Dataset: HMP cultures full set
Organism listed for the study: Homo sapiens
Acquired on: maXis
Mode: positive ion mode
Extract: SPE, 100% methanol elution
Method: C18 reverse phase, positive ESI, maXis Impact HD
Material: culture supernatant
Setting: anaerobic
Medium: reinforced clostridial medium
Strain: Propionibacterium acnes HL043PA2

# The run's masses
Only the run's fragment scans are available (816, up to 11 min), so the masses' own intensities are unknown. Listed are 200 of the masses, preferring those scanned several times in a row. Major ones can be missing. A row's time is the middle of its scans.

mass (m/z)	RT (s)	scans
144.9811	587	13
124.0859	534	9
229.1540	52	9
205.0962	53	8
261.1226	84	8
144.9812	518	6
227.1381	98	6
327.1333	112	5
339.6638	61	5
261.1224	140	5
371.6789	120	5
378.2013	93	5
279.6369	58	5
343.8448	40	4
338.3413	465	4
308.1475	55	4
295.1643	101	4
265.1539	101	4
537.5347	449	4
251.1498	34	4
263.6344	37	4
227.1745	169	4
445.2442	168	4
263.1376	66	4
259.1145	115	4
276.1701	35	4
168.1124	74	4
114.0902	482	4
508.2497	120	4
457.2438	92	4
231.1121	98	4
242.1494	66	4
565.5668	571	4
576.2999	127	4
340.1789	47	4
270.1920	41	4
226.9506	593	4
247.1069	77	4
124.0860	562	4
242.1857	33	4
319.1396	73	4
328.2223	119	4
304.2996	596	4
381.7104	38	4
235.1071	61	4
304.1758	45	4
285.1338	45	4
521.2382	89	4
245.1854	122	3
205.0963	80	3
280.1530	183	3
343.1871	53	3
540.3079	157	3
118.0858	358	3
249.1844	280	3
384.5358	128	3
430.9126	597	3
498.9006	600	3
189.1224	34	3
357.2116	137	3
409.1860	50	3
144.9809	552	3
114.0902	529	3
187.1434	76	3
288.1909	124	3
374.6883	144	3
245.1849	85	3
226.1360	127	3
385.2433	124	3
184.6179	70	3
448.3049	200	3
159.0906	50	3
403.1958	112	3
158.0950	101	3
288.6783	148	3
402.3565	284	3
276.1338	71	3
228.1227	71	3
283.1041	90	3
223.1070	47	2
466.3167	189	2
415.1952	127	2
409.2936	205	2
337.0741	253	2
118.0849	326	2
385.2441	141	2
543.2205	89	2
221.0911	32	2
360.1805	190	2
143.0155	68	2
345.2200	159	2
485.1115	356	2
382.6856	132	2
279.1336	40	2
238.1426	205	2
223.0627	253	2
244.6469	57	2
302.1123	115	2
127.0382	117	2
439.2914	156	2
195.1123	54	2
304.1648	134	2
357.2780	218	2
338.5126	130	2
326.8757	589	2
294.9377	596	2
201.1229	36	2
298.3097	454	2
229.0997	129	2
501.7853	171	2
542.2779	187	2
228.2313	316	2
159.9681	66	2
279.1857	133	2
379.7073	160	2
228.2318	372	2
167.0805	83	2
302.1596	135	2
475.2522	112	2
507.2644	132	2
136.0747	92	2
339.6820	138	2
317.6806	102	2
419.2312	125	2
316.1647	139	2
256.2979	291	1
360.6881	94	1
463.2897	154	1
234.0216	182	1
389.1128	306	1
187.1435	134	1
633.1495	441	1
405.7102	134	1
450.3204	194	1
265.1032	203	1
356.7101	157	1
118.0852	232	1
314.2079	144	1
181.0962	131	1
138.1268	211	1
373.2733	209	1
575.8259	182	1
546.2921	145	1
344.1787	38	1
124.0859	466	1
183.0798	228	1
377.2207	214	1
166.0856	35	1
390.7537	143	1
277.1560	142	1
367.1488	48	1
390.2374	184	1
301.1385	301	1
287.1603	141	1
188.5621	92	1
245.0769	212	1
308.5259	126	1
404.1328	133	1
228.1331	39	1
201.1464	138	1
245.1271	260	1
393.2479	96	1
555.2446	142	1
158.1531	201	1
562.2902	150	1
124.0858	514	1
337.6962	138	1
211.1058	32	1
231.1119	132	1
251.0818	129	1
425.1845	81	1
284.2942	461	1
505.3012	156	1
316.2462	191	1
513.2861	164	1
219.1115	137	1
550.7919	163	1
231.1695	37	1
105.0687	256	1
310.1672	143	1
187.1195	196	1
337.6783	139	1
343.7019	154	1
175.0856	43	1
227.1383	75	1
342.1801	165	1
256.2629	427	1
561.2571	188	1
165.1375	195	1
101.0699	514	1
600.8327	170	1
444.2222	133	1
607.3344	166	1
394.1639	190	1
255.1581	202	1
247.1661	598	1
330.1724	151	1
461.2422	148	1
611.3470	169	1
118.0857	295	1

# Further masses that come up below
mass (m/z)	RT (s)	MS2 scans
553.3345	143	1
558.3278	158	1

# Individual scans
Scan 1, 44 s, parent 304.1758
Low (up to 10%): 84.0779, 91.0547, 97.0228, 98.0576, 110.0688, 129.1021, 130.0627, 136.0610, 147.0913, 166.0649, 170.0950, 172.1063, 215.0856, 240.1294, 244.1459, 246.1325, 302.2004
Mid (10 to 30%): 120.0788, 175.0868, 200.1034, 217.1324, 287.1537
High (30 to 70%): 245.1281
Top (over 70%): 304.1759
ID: Likely N=C(N)NCCCC1NC(=O)C(Cc2ccccc2)NC1=O or a close isomer (C15H21N5O2, [M+H]+). Class: Carboxylic acids and derivatives.
Fragment ions: 304.1759 C15H22N5O2+ (precursor); 245.1281 C14H17N2O2+ (CH5N3 lost); 217.1324 C13H17N2O+ (C2H5N3O lost); 175.0868 C10H11N2O+ (C5H11N3O lost); 172.1063 C7H14N3O2+ (C8H8N2 lost); 170.0950 C12H12N+ (C3H10N4O2 lost); 166.0649 C12H8N+; 147.0913 C9H11N2+ (C6H11N3O2 lost); 136.0610 C5H6N5+ (C10H16O2 lost); 129.1021 C6H13N2O+ (C9H9N3O lost); 91.0547 C7H7+

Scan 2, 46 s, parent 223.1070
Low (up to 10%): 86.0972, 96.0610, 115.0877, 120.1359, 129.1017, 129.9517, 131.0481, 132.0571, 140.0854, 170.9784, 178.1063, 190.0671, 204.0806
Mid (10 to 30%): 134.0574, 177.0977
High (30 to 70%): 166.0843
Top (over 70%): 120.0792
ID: Likely Glycyl-phenylalanine, NCC(=O)NC(Cc1ccccc1)C(=O)O or a close isomer (C11H14N2O3, [M+H]+). Class: Carboxylic acids and derivatives. This scan alone may not settle the call.
Fragment ions: 131.0481 C9H7O+ (C2H8N2O2 lost); 86.0972 C5H12N+ (C6H3NO3 lost)

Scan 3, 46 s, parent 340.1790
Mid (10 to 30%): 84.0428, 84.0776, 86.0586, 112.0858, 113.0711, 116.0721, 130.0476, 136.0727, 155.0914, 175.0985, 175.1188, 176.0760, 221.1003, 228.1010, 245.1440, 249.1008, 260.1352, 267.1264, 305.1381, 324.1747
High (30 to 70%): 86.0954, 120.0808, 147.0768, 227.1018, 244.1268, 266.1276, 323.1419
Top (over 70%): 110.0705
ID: [M+H]+ of C18H21N5O2; a weak lead is Alogliptin, Cn1c(=O)cc(N2CCCC(N)C2)n(Cc2ccccc2C#N)c1=O or something close to it. This scan alone may not settle the call.
Candidates for C18H21N5O2 [M+H]+, with the chance of each: 38% Alogliptin, Cn1c(=O)cc(N2CCCC(N)C2)n(Cc2ccccc2C#N)c1=O; 62% none of these
Fragment ions: 305.1381 C18H17N4O+ (H2O + NH3 lost); 266.1276 C16H16N3O+ (C2H6N2O lost); 249.1008 C16H13N2O+ (C2H9N3O lost); 228.1010 C14H14NO2+ (C4H8N4 lost); 175.1188 C6H15N4O2+ (C12H7N lost); 155.0914 C6H11N4O+ (C12H11NO lost); 136.0727 C6H8N4+•; 113.0711 C5H9N2O+; 112.0858 C5H10N3+; 110.0705 C5H8N3+; 86.0954 C5H12N+

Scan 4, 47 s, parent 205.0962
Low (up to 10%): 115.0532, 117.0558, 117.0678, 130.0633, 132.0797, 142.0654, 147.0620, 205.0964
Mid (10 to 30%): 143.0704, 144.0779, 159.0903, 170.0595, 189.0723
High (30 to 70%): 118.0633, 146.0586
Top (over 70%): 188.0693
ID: [M+H]+ of Tryptophan (C11H12N2O2); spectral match. NC(Cc1c[nH]c2ccccc12)C(=O)O. Belongs to Organoheterocyclic compounds > Indoles and derivatives.
Fragment ions: 205.0964 C11H13N2O2+ (precursor); 188.0693 C11H10NO2+ (NH3 lost); 170.0595 C11H8NO+ (H2O + NH3 lost); 159.0903 C10H11N2+ tryptophan immonium; 146.0586 C9H8NO+ (C2H5NO lost); 142.0654 C10H8N+ (CH5NO2 lost); 132.0797 C9H10N+ from *Cc1c[nH]c2ccccc12; 115.0532 C9H7+ (C2H6N2O2 lost)

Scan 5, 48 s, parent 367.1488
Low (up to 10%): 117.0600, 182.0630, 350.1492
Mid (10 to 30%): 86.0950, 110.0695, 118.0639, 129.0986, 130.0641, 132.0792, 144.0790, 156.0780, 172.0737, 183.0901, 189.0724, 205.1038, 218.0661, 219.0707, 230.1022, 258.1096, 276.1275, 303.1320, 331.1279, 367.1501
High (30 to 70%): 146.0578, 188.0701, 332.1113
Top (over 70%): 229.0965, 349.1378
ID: Likely 1-beta-D-Glucopyranosyl-L-tryptophan, NC(Cc1cn(C2OC(CO)C(O)C(O)C2O)c2ccccc12)C(=O)O or a close isomer (C17H22N2O7, [M+H]+).
Fragment ions: 367.1501 C17H23N2O7+ (precursor); 349.1378 C17H21N2O6+ (H2O lost); 332.1113 C17H18NO6+ (H2O + NH3 lost); 331.1279 C17H19N2O5+ (2 H2O lost); 303.1320 C16H19N2O4+ (CH2O2 + H2O lost); 258.1096 C12H18O6+•; 229.0965 C13H13N2O2+ (C4H10O5 lost); 218.0661 C8H12NO6+ (C9H11NO lost); 188.0701 C11H10NO2+ (C6H13NO5 lost); 183.0901 C12H11N2+ (C5H12O7 lost); 132.0792 C9H10N+; 130.0641 C9H8N+; 118.0639 C8H8N+; 86.0950 C5H12N+

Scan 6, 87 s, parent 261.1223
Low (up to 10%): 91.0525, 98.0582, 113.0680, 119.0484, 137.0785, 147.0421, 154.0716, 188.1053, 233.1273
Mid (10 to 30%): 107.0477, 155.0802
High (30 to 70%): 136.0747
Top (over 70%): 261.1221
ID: C14H16N2O3, seen as [M+H]+. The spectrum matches cyclo(tyrosyl-prolyl), O=C1C(Cc2ccc(O)cc2)N=C(O)C2CCCN12 (MSI level 2). (Carboxylic acids and derivatives).
Fragment ions: 261.1221 C14H17N2O3+ (precursor); 233.1273 C13H17N2O2+ (CO lost); 188.1053 C12H14NO+ (C2H3NO2 lost); 155.0802 C7H11N2O2+ from *C1N=C(O)C2CCCN2C1=O; 136.0747 C8H10NO+ tyrosine immonium; 119.0484 C8H7O+ (C6H10N2O2 lost); 107.0477 C7H7O+ hydroxybenzyl

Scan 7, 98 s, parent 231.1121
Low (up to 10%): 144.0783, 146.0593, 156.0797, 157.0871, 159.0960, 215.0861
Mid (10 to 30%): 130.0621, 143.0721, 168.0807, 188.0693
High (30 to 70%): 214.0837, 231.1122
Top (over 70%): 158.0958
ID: C13H14N2O2, seen as [M+H]+. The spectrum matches Tetrahydroharman-3-carboxylic acid, CC1NC(C(=O)O)Cc2c1[nH]c1ccccc21 (MSI level 2). Belongs to Harmala alkaloids.
Fragment ions: 231.1122 C13H15N2O2+ (precursor); 188.0693 C11H10NO2+ (C2H5N lost); 168.0807 C12H10N+ (CH5NO2 lost); 158.0958 C11H12N+ (C2H3NO2 lost); 146.0593 C9H8NO+ (C4H7NO lost); 143.0721 C10H9N+•

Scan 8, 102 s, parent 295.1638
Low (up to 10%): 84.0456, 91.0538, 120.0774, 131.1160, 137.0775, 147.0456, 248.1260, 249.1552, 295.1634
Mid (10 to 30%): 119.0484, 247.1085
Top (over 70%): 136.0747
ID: [M+H]+ of C15H22N2O4. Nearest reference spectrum H-Tyr-Leu-OH, CC(C)CC(NC(=O)C(N)Cc1ccc(O)cc1)C(=O)O; the fit is partial, so an isomer is as likely. The spectrum does not separate it from H-Tyr-Ile-OH (CCC(C)C(NC(=O)C(N)Cc1ccc(O)cc1)C(=O)O). (Organic acids and derivatives / Carboxylic acids and derivatives).
Fragment ions: 295.1634 C15H23N2O4+ (precursor); 136.0747 C8H10NO+ (C7H13NO3 lost); 119.0484 C8H7O+ (C7H16N2O3 lost); 91.0538 C7H7+

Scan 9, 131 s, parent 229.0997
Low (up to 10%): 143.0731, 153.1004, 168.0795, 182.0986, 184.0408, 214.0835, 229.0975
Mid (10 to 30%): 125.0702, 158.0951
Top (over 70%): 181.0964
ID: [M+H]+ of C10H16N2O2S; a weak lead is cyclo(methionylpropyl), CSCCC1NC(=O)C2CCCN2C1=O or something close to it. Class: Carboxylic acids and derivatives.
Fragment ions: 229.0975 C10H17N2O2S+ (precursor); 184.0408 C8H10NO2S+ (C2H7N lost); 181.0964 C9H13N2O2+ (CH4S lost); 125.0702 C6H9N2O+ (C4H8OS lost)

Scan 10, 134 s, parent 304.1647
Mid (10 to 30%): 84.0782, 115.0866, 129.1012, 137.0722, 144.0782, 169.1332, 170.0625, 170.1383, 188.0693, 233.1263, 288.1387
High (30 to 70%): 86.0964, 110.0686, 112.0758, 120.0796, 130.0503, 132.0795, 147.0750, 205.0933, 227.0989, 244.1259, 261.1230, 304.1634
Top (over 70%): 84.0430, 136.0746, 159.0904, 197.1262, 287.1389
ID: [M+H]+ of C16H21N3O3; a weak lead is Val-trp, CC(C)C(N)C(=O)NC(Cc1c[nH]c2ccccc12)C(=O)O or something close to it. Class: Carboxylic acids and derivatives.
Candidates for C16H21N3O3 [M+H]+, with the chance of each: 20% Val-trp, CC(C)C(N)C(=O)NC(Cc1c[nH]c2ccccc12)C(=O)O; 17% tryptophylvaline, CC(C)C(NC(=O)C(N)Cc1c[nH]c2ccccc12)C(=O)O; 63% none of these
Fragment ions: 304.1634 C16H22N3O3+ (precursor); 287.1389 C16H19N2O3+ (NH3 lost); 261.1230 C14H17N2O3+ (C2H5N lost); 233.1263 C13H17N2O2+ (C3H5NO lost); 188.0693 C11H10NO2+ (C5H12N2O lost); 169.1332 C9H17N2O+ (C7H5NO2 lost); 159.0904 C10H11N2+ (C6H11NO3 lost); 147.0750 C5H11N2O3+ (C11H11N lost); 136.0746 C8H10NO+ (C8H12N2O2 lost); 132.0795 C9H10N+ (C7H12N2O3 lost); 130.0503 C5H8NO3+ (C11H14N2 lost); 129.1012 C6H13N2O+ (C10H9NO2 lost); 115.0866 C5H11N2O+ (C11H11NO2 lost); 112.0758 C6H10NO+ (C10H12N2O2 lost); 86.0964 C5H12N+; 84.0430 C4H6NO+

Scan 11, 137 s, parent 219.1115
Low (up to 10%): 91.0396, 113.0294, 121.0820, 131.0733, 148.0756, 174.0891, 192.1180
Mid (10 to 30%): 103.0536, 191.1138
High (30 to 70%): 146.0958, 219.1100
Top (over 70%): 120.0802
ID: [M+H]+ of C12H14N2O2; a weak lead is Cyclo(L-Phe-Ala), CC1NC(=O)C(Cc2ccccc2)NC1=O or something close to it. Class: Carboxylic acids and derivatives.
Fragment ions: 219.1100 C12H15N2O2+ (precursor); 148.0756 C9H10NO+ (C3H5NO lost); 146.0958 C10H12N+ (C2H3NO2 lost); 103.0536 C8H7+ (C4H8N2O2 lost)

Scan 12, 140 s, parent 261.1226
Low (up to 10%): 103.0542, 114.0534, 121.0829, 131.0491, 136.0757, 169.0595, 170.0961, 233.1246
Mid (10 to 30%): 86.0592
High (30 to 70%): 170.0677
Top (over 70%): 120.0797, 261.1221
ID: Formula C14H16N2O3, ion [M+H]+. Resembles cyclo(Phe-4-Hyp) (O=C1NC(Cc2ccccc2)C(=O)N2CC(O)CC12) but not peak for peak; possibly an isomer. Belongs to Organic acids and derivatives > Carboxylic acids and derivatives.
Fragment ions: 261.1221 C14H17N2O3+ (precursor); 170.0677 C7H10N2O3+•; 131.0491 C9H7O+ (C5H10N2O2 lost); 114.0534 C5H8NO2+ (C9H9NO lost); 103.0542 C8H7+ (C6H10N2O3 lost)

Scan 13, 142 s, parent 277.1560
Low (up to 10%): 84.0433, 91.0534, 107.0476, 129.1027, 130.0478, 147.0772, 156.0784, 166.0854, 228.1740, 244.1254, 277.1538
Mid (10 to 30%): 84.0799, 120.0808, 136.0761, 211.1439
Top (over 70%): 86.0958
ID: [M+H]+ of C15H20N2O3; a weak lead is Cyclo(Tyr-Leu), CC(C)CC1NC(=O)C(Cc2ccc(O)cc2)NC1=O or something close to it.
Candidates for C15H20N2O3 [M+H]+, with the chance of each: 42% Cyclo(Tyr-Leu), CC(C)CC1NC(=O)C(Cc2ccc(O)cc2)NC1=O; 11% CCC(C)C1NC(=O)C(Cc2ccc(O)cc2)NC1=O; 47% none of these
Fragment ions: 277.1538 C15H21N2O3+ (precursor); 211.1439 C11H19N2O2+ (C4H2O lost); 166.0854 C9H12NO2+ (C6H9NO lost); 147.0772 C5H11N2O3+ (C10H10 lost); 136.0761 C8H10NO+ (C7H11NO2 lost); 129.1027 C6H13N2O+ (C9H8O2 lost); 107.0476 C7H7O+ (C8H14N2O2 lost); 91.0534 C7H7+ (C8H14N2O3 lost); 86.0958 C5H12N+ (C10H9NO3 lost); 84.0799 C5H10N+ (C10H11NO3 lost); 84.0433 C4H6NO+ (C11H15NO2 lost)

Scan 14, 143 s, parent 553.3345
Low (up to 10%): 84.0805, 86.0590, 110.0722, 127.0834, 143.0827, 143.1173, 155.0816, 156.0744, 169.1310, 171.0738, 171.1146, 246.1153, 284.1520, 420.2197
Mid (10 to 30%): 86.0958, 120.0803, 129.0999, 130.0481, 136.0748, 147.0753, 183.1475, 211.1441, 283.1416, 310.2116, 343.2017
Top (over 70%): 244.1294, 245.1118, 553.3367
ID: [M+H]+ of C26H44N6O7; a weak lead is CC(C)CC(N)C(=O)N1CCCC1C(=O)NC(C(=O)N1CCCC1C(=O)NC(CCC(N)=O)C(=O)O)C(C)C or something close to it.
Fragment ions: 553.3367 C26H45N6O7+ (precursor); 420.2197 C20H30N5O5+ (C6H15NO2 lost); 343.2017 C20H27N2O3+; 310.2116 C16H28N3O3+; 245.1118 C10H17N2O5+; 244.1294 C10H18N3O4+; 211.1441 C11H19N2O2+; 155.0816 C7H11N2O2+; 147.0753 C5H11N2O3+; 143.1173 C7H15N2O+; 136.0748 C8H10NO+; 86.0958 C5H12N+; 86.0590 C4H8NO+; 84.0805 C5H10N+

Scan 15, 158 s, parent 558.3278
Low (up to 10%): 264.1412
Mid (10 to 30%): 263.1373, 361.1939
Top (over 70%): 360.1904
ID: Likely CC(C)C(N)C(=O)NC(C(=O)N1CCCC1C(=O)N1CCCC1C(=O)NC(Cc1ccccc1)C(=O)O)C(C)C or a close isomer (C29H43N5O6, [M+H]+). Class: Polypeptides.
Fragment ions: 360.1904 C19H26N3O4+ (C10H18N2O2 lost); 263.1373 C14H19N2O3+

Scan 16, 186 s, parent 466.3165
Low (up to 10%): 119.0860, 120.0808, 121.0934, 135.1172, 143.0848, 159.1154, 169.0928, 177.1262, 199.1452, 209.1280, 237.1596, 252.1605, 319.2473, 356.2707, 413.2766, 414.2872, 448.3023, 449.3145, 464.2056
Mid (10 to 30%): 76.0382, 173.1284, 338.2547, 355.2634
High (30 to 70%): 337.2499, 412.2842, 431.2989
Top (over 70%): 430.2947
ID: Formula C26H43NO6, ion [M+H]+. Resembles glycohyocholic acid (CC(CCC(=O)NCC(=O)O)C1CCC2C3C(O)C(O)C4CC(O)CCC4(C)C3CCC12C) but not peak for peak; possibly an isomer. (Lipids and lipid-like molecules > Steroids and steroid derivatives).
Fragment ions: 448.3023 C26H42NO5+ (H2O lost); 430.2947 C26H40NO4+ (2 H2O lost); 412.2842 C26H38NO3+ (3 H2O lost); 355.2634 C24H35O2+; 337.2499 C24H33O+; 319.2473 C17H35O5+ (C9H9NO lost); 76.0382 C2H6NO2+

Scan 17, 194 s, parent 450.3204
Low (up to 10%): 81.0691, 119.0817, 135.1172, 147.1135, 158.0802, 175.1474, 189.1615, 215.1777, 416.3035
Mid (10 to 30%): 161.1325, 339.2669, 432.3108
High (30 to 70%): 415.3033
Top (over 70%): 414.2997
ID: Glycoursodeoxycholic acid, CC(CCC(=O)NCC(=O)O)C1CCC2C3C(O)CC4CC(O)CCC4(C)C3CCC12C or a close isomer (C26H43NO5, [M+H]+). Class: Steroids and steroid derivatives.
Fragment ions: 432.3108 C26H42NO4+ (H2O lost); 414.2997 C26H40NO3+ (2 H2O lost); 339.2669 C24H35O+; 215.1777 C16H23+; 175.1474 C13H19+; 161.1325 C12H17+; 158.0802 C7H12NO3+; 135.1172 C10H15+; 81.0691 C6H9+

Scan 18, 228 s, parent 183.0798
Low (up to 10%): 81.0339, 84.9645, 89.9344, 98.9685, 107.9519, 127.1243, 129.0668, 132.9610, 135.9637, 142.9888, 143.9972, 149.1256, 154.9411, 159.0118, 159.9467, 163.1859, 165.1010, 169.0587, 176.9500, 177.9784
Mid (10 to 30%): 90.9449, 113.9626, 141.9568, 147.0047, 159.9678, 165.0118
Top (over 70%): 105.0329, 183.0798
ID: [M+H]+ of C13H10O; best candidate, uncertain: Benzophenone, O=C(c1ccccc1)c1ccccc1. Class: Benzene and substituted derivatives.
Candidates for C13H10O [M+H]+, with the chance of each: 59% Benzophenone, O=C(c1ccccc1)c1ccccc1; 41% none of these
Fragment ions: 183.0798 C13H11O+ (precursor); 105.0329 C7H5O+ (C6H6 lost); 81.0339 C5H5O+ (C8H6 lost)

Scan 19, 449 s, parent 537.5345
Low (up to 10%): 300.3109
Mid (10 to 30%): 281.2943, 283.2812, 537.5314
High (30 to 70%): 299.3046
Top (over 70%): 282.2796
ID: [M+H]+ of C34H68N2O2; a weak lead is N-[2-(hexadecanoylamino)ethyl]hexadecanamide, CCCCCCCCCCCCCCCC(=O)NCCNC(=O)CCCCCCCCCCCCCCC or something close to it. Class: Fatty Acyls.
Fragment ions: 537.5314 C34H69N2O2+ (precursor); 299.3046 C18H39N2O+; 282.2796 C18H36NO+; 281.2943 C18H37N2+

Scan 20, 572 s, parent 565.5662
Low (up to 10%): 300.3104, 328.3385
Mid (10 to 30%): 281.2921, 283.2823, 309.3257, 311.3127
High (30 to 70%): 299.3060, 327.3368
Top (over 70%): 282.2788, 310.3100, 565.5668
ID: Likely N-[2-(hexadecanoylamino)ethyl]octadecanamide, CCCCCCCCCCCCCCCCCC(=O)NCCNC(=O)CCCCCCCCCCCCCCC or a close isomer (C36H72N2O2, [M+H]+). Class: Fatty Acyls.
Fragment ions: 565.5668 C36H73N2O2+ (precursor); 327.3368 C20H43N2O+; 310.3100 C20H40NO+; 309.3257 C20H41N2+; 299.3060 C18H39N2O+; 282.2788 C18H36NO+

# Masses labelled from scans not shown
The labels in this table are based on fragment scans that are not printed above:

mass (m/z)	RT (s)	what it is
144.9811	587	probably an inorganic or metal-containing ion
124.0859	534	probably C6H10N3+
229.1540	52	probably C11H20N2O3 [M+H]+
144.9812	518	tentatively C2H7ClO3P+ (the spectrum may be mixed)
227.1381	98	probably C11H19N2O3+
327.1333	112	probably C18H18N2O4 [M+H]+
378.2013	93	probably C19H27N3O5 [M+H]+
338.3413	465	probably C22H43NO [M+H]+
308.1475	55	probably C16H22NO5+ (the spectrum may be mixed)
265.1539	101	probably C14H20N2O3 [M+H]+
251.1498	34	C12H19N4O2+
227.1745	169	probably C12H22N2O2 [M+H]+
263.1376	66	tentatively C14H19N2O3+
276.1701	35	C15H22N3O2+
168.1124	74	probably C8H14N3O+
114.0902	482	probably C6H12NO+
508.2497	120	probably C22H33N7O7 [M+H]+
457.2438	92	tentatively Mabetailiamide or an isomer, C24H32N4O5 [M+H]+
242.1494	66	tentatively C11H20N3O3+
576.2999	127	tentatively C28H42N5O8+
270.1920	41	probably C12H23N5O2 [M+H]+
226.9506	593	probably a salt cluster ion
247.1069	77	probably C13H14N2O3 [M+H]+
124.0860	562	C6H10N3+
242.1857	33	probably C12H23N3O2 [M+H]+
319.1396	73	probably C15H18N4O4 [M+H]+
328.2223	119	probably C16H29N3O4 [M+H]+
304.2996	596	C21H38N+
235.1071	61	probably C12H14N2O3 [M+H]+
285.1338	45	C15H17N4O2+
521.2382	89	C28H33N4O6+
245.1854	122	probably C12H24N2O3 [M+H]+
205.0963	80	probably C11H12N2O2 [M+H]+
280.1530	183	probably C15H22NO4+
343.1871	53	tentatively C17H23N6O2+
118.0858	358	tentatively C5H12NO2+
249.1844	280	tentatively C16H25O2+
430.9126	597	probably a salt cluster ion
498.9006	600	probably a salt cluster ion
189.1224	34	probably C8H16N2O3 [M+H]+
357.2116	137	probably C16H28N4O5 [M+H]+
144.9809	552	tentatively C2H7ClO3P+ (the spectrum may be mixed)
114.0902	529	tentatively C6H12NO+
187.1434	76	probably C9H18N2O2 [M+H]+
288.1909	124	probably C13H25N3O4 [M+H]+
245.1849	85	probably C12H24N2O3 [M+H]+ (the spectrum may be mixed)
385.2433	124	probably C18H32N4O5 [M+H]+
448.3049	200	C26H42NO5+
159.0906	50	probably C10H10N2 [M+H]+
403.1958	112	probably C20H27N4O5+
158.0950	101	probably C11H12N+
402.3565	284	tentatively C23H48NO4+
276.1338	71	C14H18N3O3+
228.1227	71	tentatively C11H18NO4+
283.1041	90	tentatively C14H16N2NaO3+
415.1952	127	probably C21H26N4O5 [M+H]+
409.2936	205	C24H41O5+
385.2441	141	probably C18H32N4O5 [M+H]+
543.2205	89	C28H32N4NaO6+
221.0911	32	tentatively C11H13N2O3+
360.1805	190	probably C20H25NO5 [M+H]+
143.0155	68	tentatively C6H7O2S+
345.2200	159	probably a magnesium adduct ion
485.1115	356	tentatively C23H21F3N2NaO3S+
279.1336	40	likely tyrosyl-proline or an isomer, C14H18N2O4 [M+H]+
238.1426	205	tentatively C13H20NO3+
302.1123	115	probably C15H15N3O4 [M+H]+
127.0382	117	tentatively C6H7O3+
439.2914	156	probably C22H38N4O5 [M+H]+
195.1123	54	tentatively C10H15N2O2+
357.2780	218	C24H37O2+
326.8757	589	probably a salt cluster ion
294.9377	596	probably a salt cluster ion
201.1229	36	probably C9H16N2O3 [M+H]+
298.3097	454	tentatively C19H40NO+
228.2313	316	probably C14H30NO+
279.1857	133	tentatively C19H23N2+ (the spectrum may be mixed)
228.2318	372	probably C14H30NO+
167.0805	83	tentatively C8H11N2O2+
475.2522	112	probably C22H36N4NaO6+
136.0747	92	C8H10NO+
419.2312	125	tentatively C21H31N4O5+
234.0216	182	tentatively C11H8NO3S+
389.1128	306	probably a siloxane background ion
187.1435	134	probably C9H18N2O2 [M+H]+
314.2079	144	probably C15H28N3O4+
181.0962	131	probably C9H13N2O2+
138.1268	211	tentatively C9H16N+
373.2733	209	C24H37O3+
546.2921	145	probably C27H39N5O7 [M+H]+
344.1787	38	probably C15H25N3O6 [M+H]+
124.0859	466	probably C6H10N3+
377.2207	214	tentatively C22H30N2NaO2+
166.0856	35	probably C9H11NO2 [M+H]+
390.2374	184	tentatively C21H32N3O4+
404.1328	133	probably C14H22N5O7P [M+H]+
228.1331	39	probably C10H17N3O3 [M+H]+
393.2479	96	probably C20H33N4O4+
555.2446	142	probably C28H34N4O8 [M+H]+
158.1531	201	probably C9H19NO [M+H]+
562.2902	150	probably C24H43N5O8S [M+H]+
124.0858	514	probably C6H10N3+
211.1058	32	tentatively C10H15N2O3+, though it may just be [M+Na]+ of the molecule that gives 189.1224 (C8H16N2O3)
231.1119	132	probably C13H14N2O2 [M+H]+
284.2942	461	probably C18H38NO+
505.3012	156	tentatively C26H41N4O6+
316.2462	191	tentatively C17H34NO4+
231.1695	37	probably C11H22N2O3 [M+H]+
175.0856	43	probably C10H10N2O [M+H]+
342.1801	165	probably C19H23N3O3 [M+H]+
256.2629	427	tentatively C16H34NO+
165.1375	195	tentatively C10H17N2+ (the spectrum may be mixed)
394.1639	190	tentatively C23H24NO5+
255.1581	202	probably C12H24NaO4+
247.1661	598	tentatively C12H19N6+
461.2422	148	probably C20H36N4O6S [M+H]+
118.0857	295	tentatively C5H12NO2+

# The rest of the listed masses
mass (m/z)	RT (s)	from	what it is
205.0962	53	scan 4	putatively Tryptophan, C11H12N2O2 [M+H]+
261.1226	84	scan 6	putatively cyclo(tyrosyl-prolyl), C14H16N2O3 [M+H]+
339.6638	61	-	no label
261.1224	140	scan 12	tentatively cyclo(Phe-4-Hyp) or an isomer, C14H16N2O3 [M+H]+
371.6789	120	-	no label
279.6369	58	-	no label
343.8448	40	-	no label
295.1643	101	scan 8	tentatively H-Tyr-Leu-OH or an isomer, C15H22N2O4 [M+H]+
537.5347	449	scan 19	tentatively N-[2-(hexadecanoylamino)ethyl]hexadecanamide or an isomer, C34H68N2O2 [M+H]+, usually a lab contaminant
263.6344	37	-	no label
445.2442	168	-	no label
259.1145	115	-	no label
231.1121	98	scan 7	putatively Tetrahydroharman-3-carboxylic acid, C13H14N2O2 [M+H]+
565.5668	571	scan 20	likely N-[2-(hexadecanoylamino)ethyl]octadecanamide or an isomer, C36H72N2O2 [M+H]+, usually a lab contaminant
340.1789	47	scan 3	tentatively Alogliptin or an isomer, C18H21N5O2 [M+H]+
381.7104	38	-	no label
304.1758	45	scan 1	likely N=C(N)NCCCC1NC(=O)C(Cc2ccccc2)NC1=O or an isomer, C15H21N5O2 [M+H]+
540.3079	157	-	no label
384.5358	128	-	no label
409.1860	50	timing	probably [2M+H]+ of the molecule that gives 205.0962 (putatively Tryptophan)
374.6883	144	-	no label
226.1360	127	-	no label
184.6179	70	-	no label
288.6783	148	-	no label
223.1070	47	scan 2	likely Glycyl-phenylalanine or an isomer, C11H14N2O3 [M+H]+
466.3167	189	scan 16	tentatively glycohyocholic acid or an isomer, C26H43NO6 [M+H]+
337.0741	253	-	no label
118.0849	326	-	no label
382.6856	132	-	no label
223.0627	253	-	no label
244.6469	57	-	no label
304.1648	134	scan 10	tentatively Val-trp or an isomer, C16H21N3O3 [M+H]+
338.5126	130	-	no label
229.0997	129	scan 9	tentatively cyclo(methionylpropyl) or an isomer, C10H16N2O2S [M+H]+
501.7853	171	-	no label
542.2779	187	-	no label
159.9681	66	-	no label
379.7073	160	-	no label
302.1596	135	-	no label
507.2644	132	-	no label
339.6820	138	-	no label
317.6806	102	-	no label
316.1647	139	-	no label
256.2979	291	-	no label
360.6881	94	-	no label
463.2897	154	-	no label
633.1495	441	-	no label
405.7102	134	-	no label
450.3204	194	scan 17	Glycoursodeoxycholic acid or an isomer, C26H43NO5 [M+H]+
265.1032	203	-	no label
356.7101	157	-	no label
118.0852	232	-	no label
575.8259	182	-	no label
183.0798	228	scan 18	tentatively Benzophenone, C13H10O [M+H]+, usually a lab contaminant
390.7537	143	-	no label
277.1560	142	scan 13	tentatively Cyclo(Tyr-Leu) or an isomer, C15H20N2O3 [M+H]+
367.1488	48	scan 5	likely 1-beta-D-Glucopyranosyl-L-tryptophan or an isomer, C17H22N2O7 [M+H]+
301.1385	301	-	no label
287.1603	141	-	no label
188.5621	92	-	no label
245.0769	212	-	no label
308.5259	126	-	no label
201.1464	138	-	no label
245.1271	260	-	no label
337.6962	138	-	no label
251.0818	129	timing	probably [M+Na]+ of the molecule that gives 229.0997 (tentatively cyclo(methionylpropyl) or an isomer)
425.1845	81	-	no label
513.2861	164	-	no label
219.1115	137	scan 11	tentatively Cyclo(L-Phe-Ala) or an isomer, C12H14N2O2 [M+H]+
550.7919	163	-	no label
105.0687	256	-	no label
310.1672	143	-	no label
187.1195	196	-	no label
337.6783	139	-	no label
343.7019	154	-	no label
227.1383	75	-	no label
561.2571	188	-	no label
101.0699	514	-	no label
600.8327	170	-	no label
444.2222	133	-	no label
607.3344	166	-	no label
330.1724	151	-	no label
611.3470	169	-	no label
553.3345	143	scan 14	tentatively CC(C)CC(N)C(=O)N1CCCC1C(=O)NC(C(=O)N1CCCC1C(=O)NC(CCC(N)=O)C(=O)O)C(C)C or an isomer, C26H44N6O7 [M+H]+
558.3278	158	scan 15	likely CC(C)C(N)C(=O)NC(C(=O)N1CCCC1C(=O)N1CCCC1C(=O)NC(Cc1ccccc1)C(=O)O)C(C)C or an isomer, C29H43N5O6 [M+H]+

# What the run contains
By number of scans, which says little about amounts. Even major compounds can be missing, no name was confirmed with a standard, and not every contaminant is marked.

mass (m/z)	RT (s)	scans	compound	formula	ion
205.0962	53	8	putatively Tryptophan	C11H12N2O2	[M+H]+
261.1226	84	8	putatively cyclo(tyrosyl-prolyl)	C14H16N2O3	[M+H]+
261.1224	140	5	tentatively cyclo(Phe-4-Hyp) or an isomer	C14H16N2O3	[M+H]+
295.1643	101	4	tentatively H-Tyr-Leu-OH or an isomer	C15H22N2O4	[M+H]+
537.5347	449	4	tentatively N-[2-(hexadecanoylamino)ethyl]hexadecanamide or an isomer, usually a lab contaminant	C34H68N2O2	[M+H]+
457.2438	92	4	tentatively Mabetailiamide or an isomer	C24H32N4O5	[M+H]+
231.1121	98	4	putatively Tetrahydroharman-3-carboxylic acid	C13H14N2O2	[M+H]+
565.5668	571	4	likely N-[2-(hexadecanoylamino)ethyl]octadecanamide or an isomer, usually a lab contaminant	C36H72N2O2	[M+H]+
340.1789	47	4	tentatively Alogliptin or an isomer	C18H21N5O2	[M+H]+
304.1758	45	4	likely N=C(N)NCCCC1NC(=O)C(Cc2ccccc2)NC1=O or an isomer	C15H21N5O2	[M+H]+
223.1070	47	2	likely Glycyl-phenylalanine or an isomer	C11H14N2O3	[M+H]+
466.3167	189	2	tentatively glycohyocholic acid or an isomer	C26H43NO6	[M+H]+
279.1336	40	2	likely tyrosyl-proline or an isomer	C14H18N2O4	[M+H]+
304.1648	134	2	tentatively Val-trp or an isomer	C16H21N3O3	[M+H]+
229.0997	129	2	tentatively cyclo(methionylpropyl) or an isomer	C10H16N2O2S	[M+H]+
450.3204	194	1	Glycoursodeoxycholic acid or an isomer	C26H43NO5	[M+H]+
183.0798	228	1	tentatively Benzophenone, usually a lab contaminant	C13H10O	[M+H]+
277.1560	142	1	tentatively Cyclo(Tyr-Leu) or an isomer	C15H20N2O3	[M+H]+
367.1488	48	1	likely 1-beta-D-Glucopyranosyl-L-tryptophan or an isomer	C17H22N2O7	[M+H]+
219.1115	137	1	tentatively Cyclo(L-Phe-Ala) or an isomer	C12H14N2O2	[M+H]+
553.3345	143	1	tentatively CC(C)CC(N)C(=O)N1CCCC1C(=O)NC(C(=O)N1CCCC1C(=O)NC(CCC(N)=O)C(=O)O)C(C)C or an isomer	C26H44N6O7	[M+H]+
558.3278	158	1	likely CC(C)C(N)C(=O)NC(C(=O)N1CCCC1C(=O)N1CCCC1C(=O)NC(Cc1ccccc1)C(=O)O)C(C)C or an isomer	C29H43N5O6	[M+H]+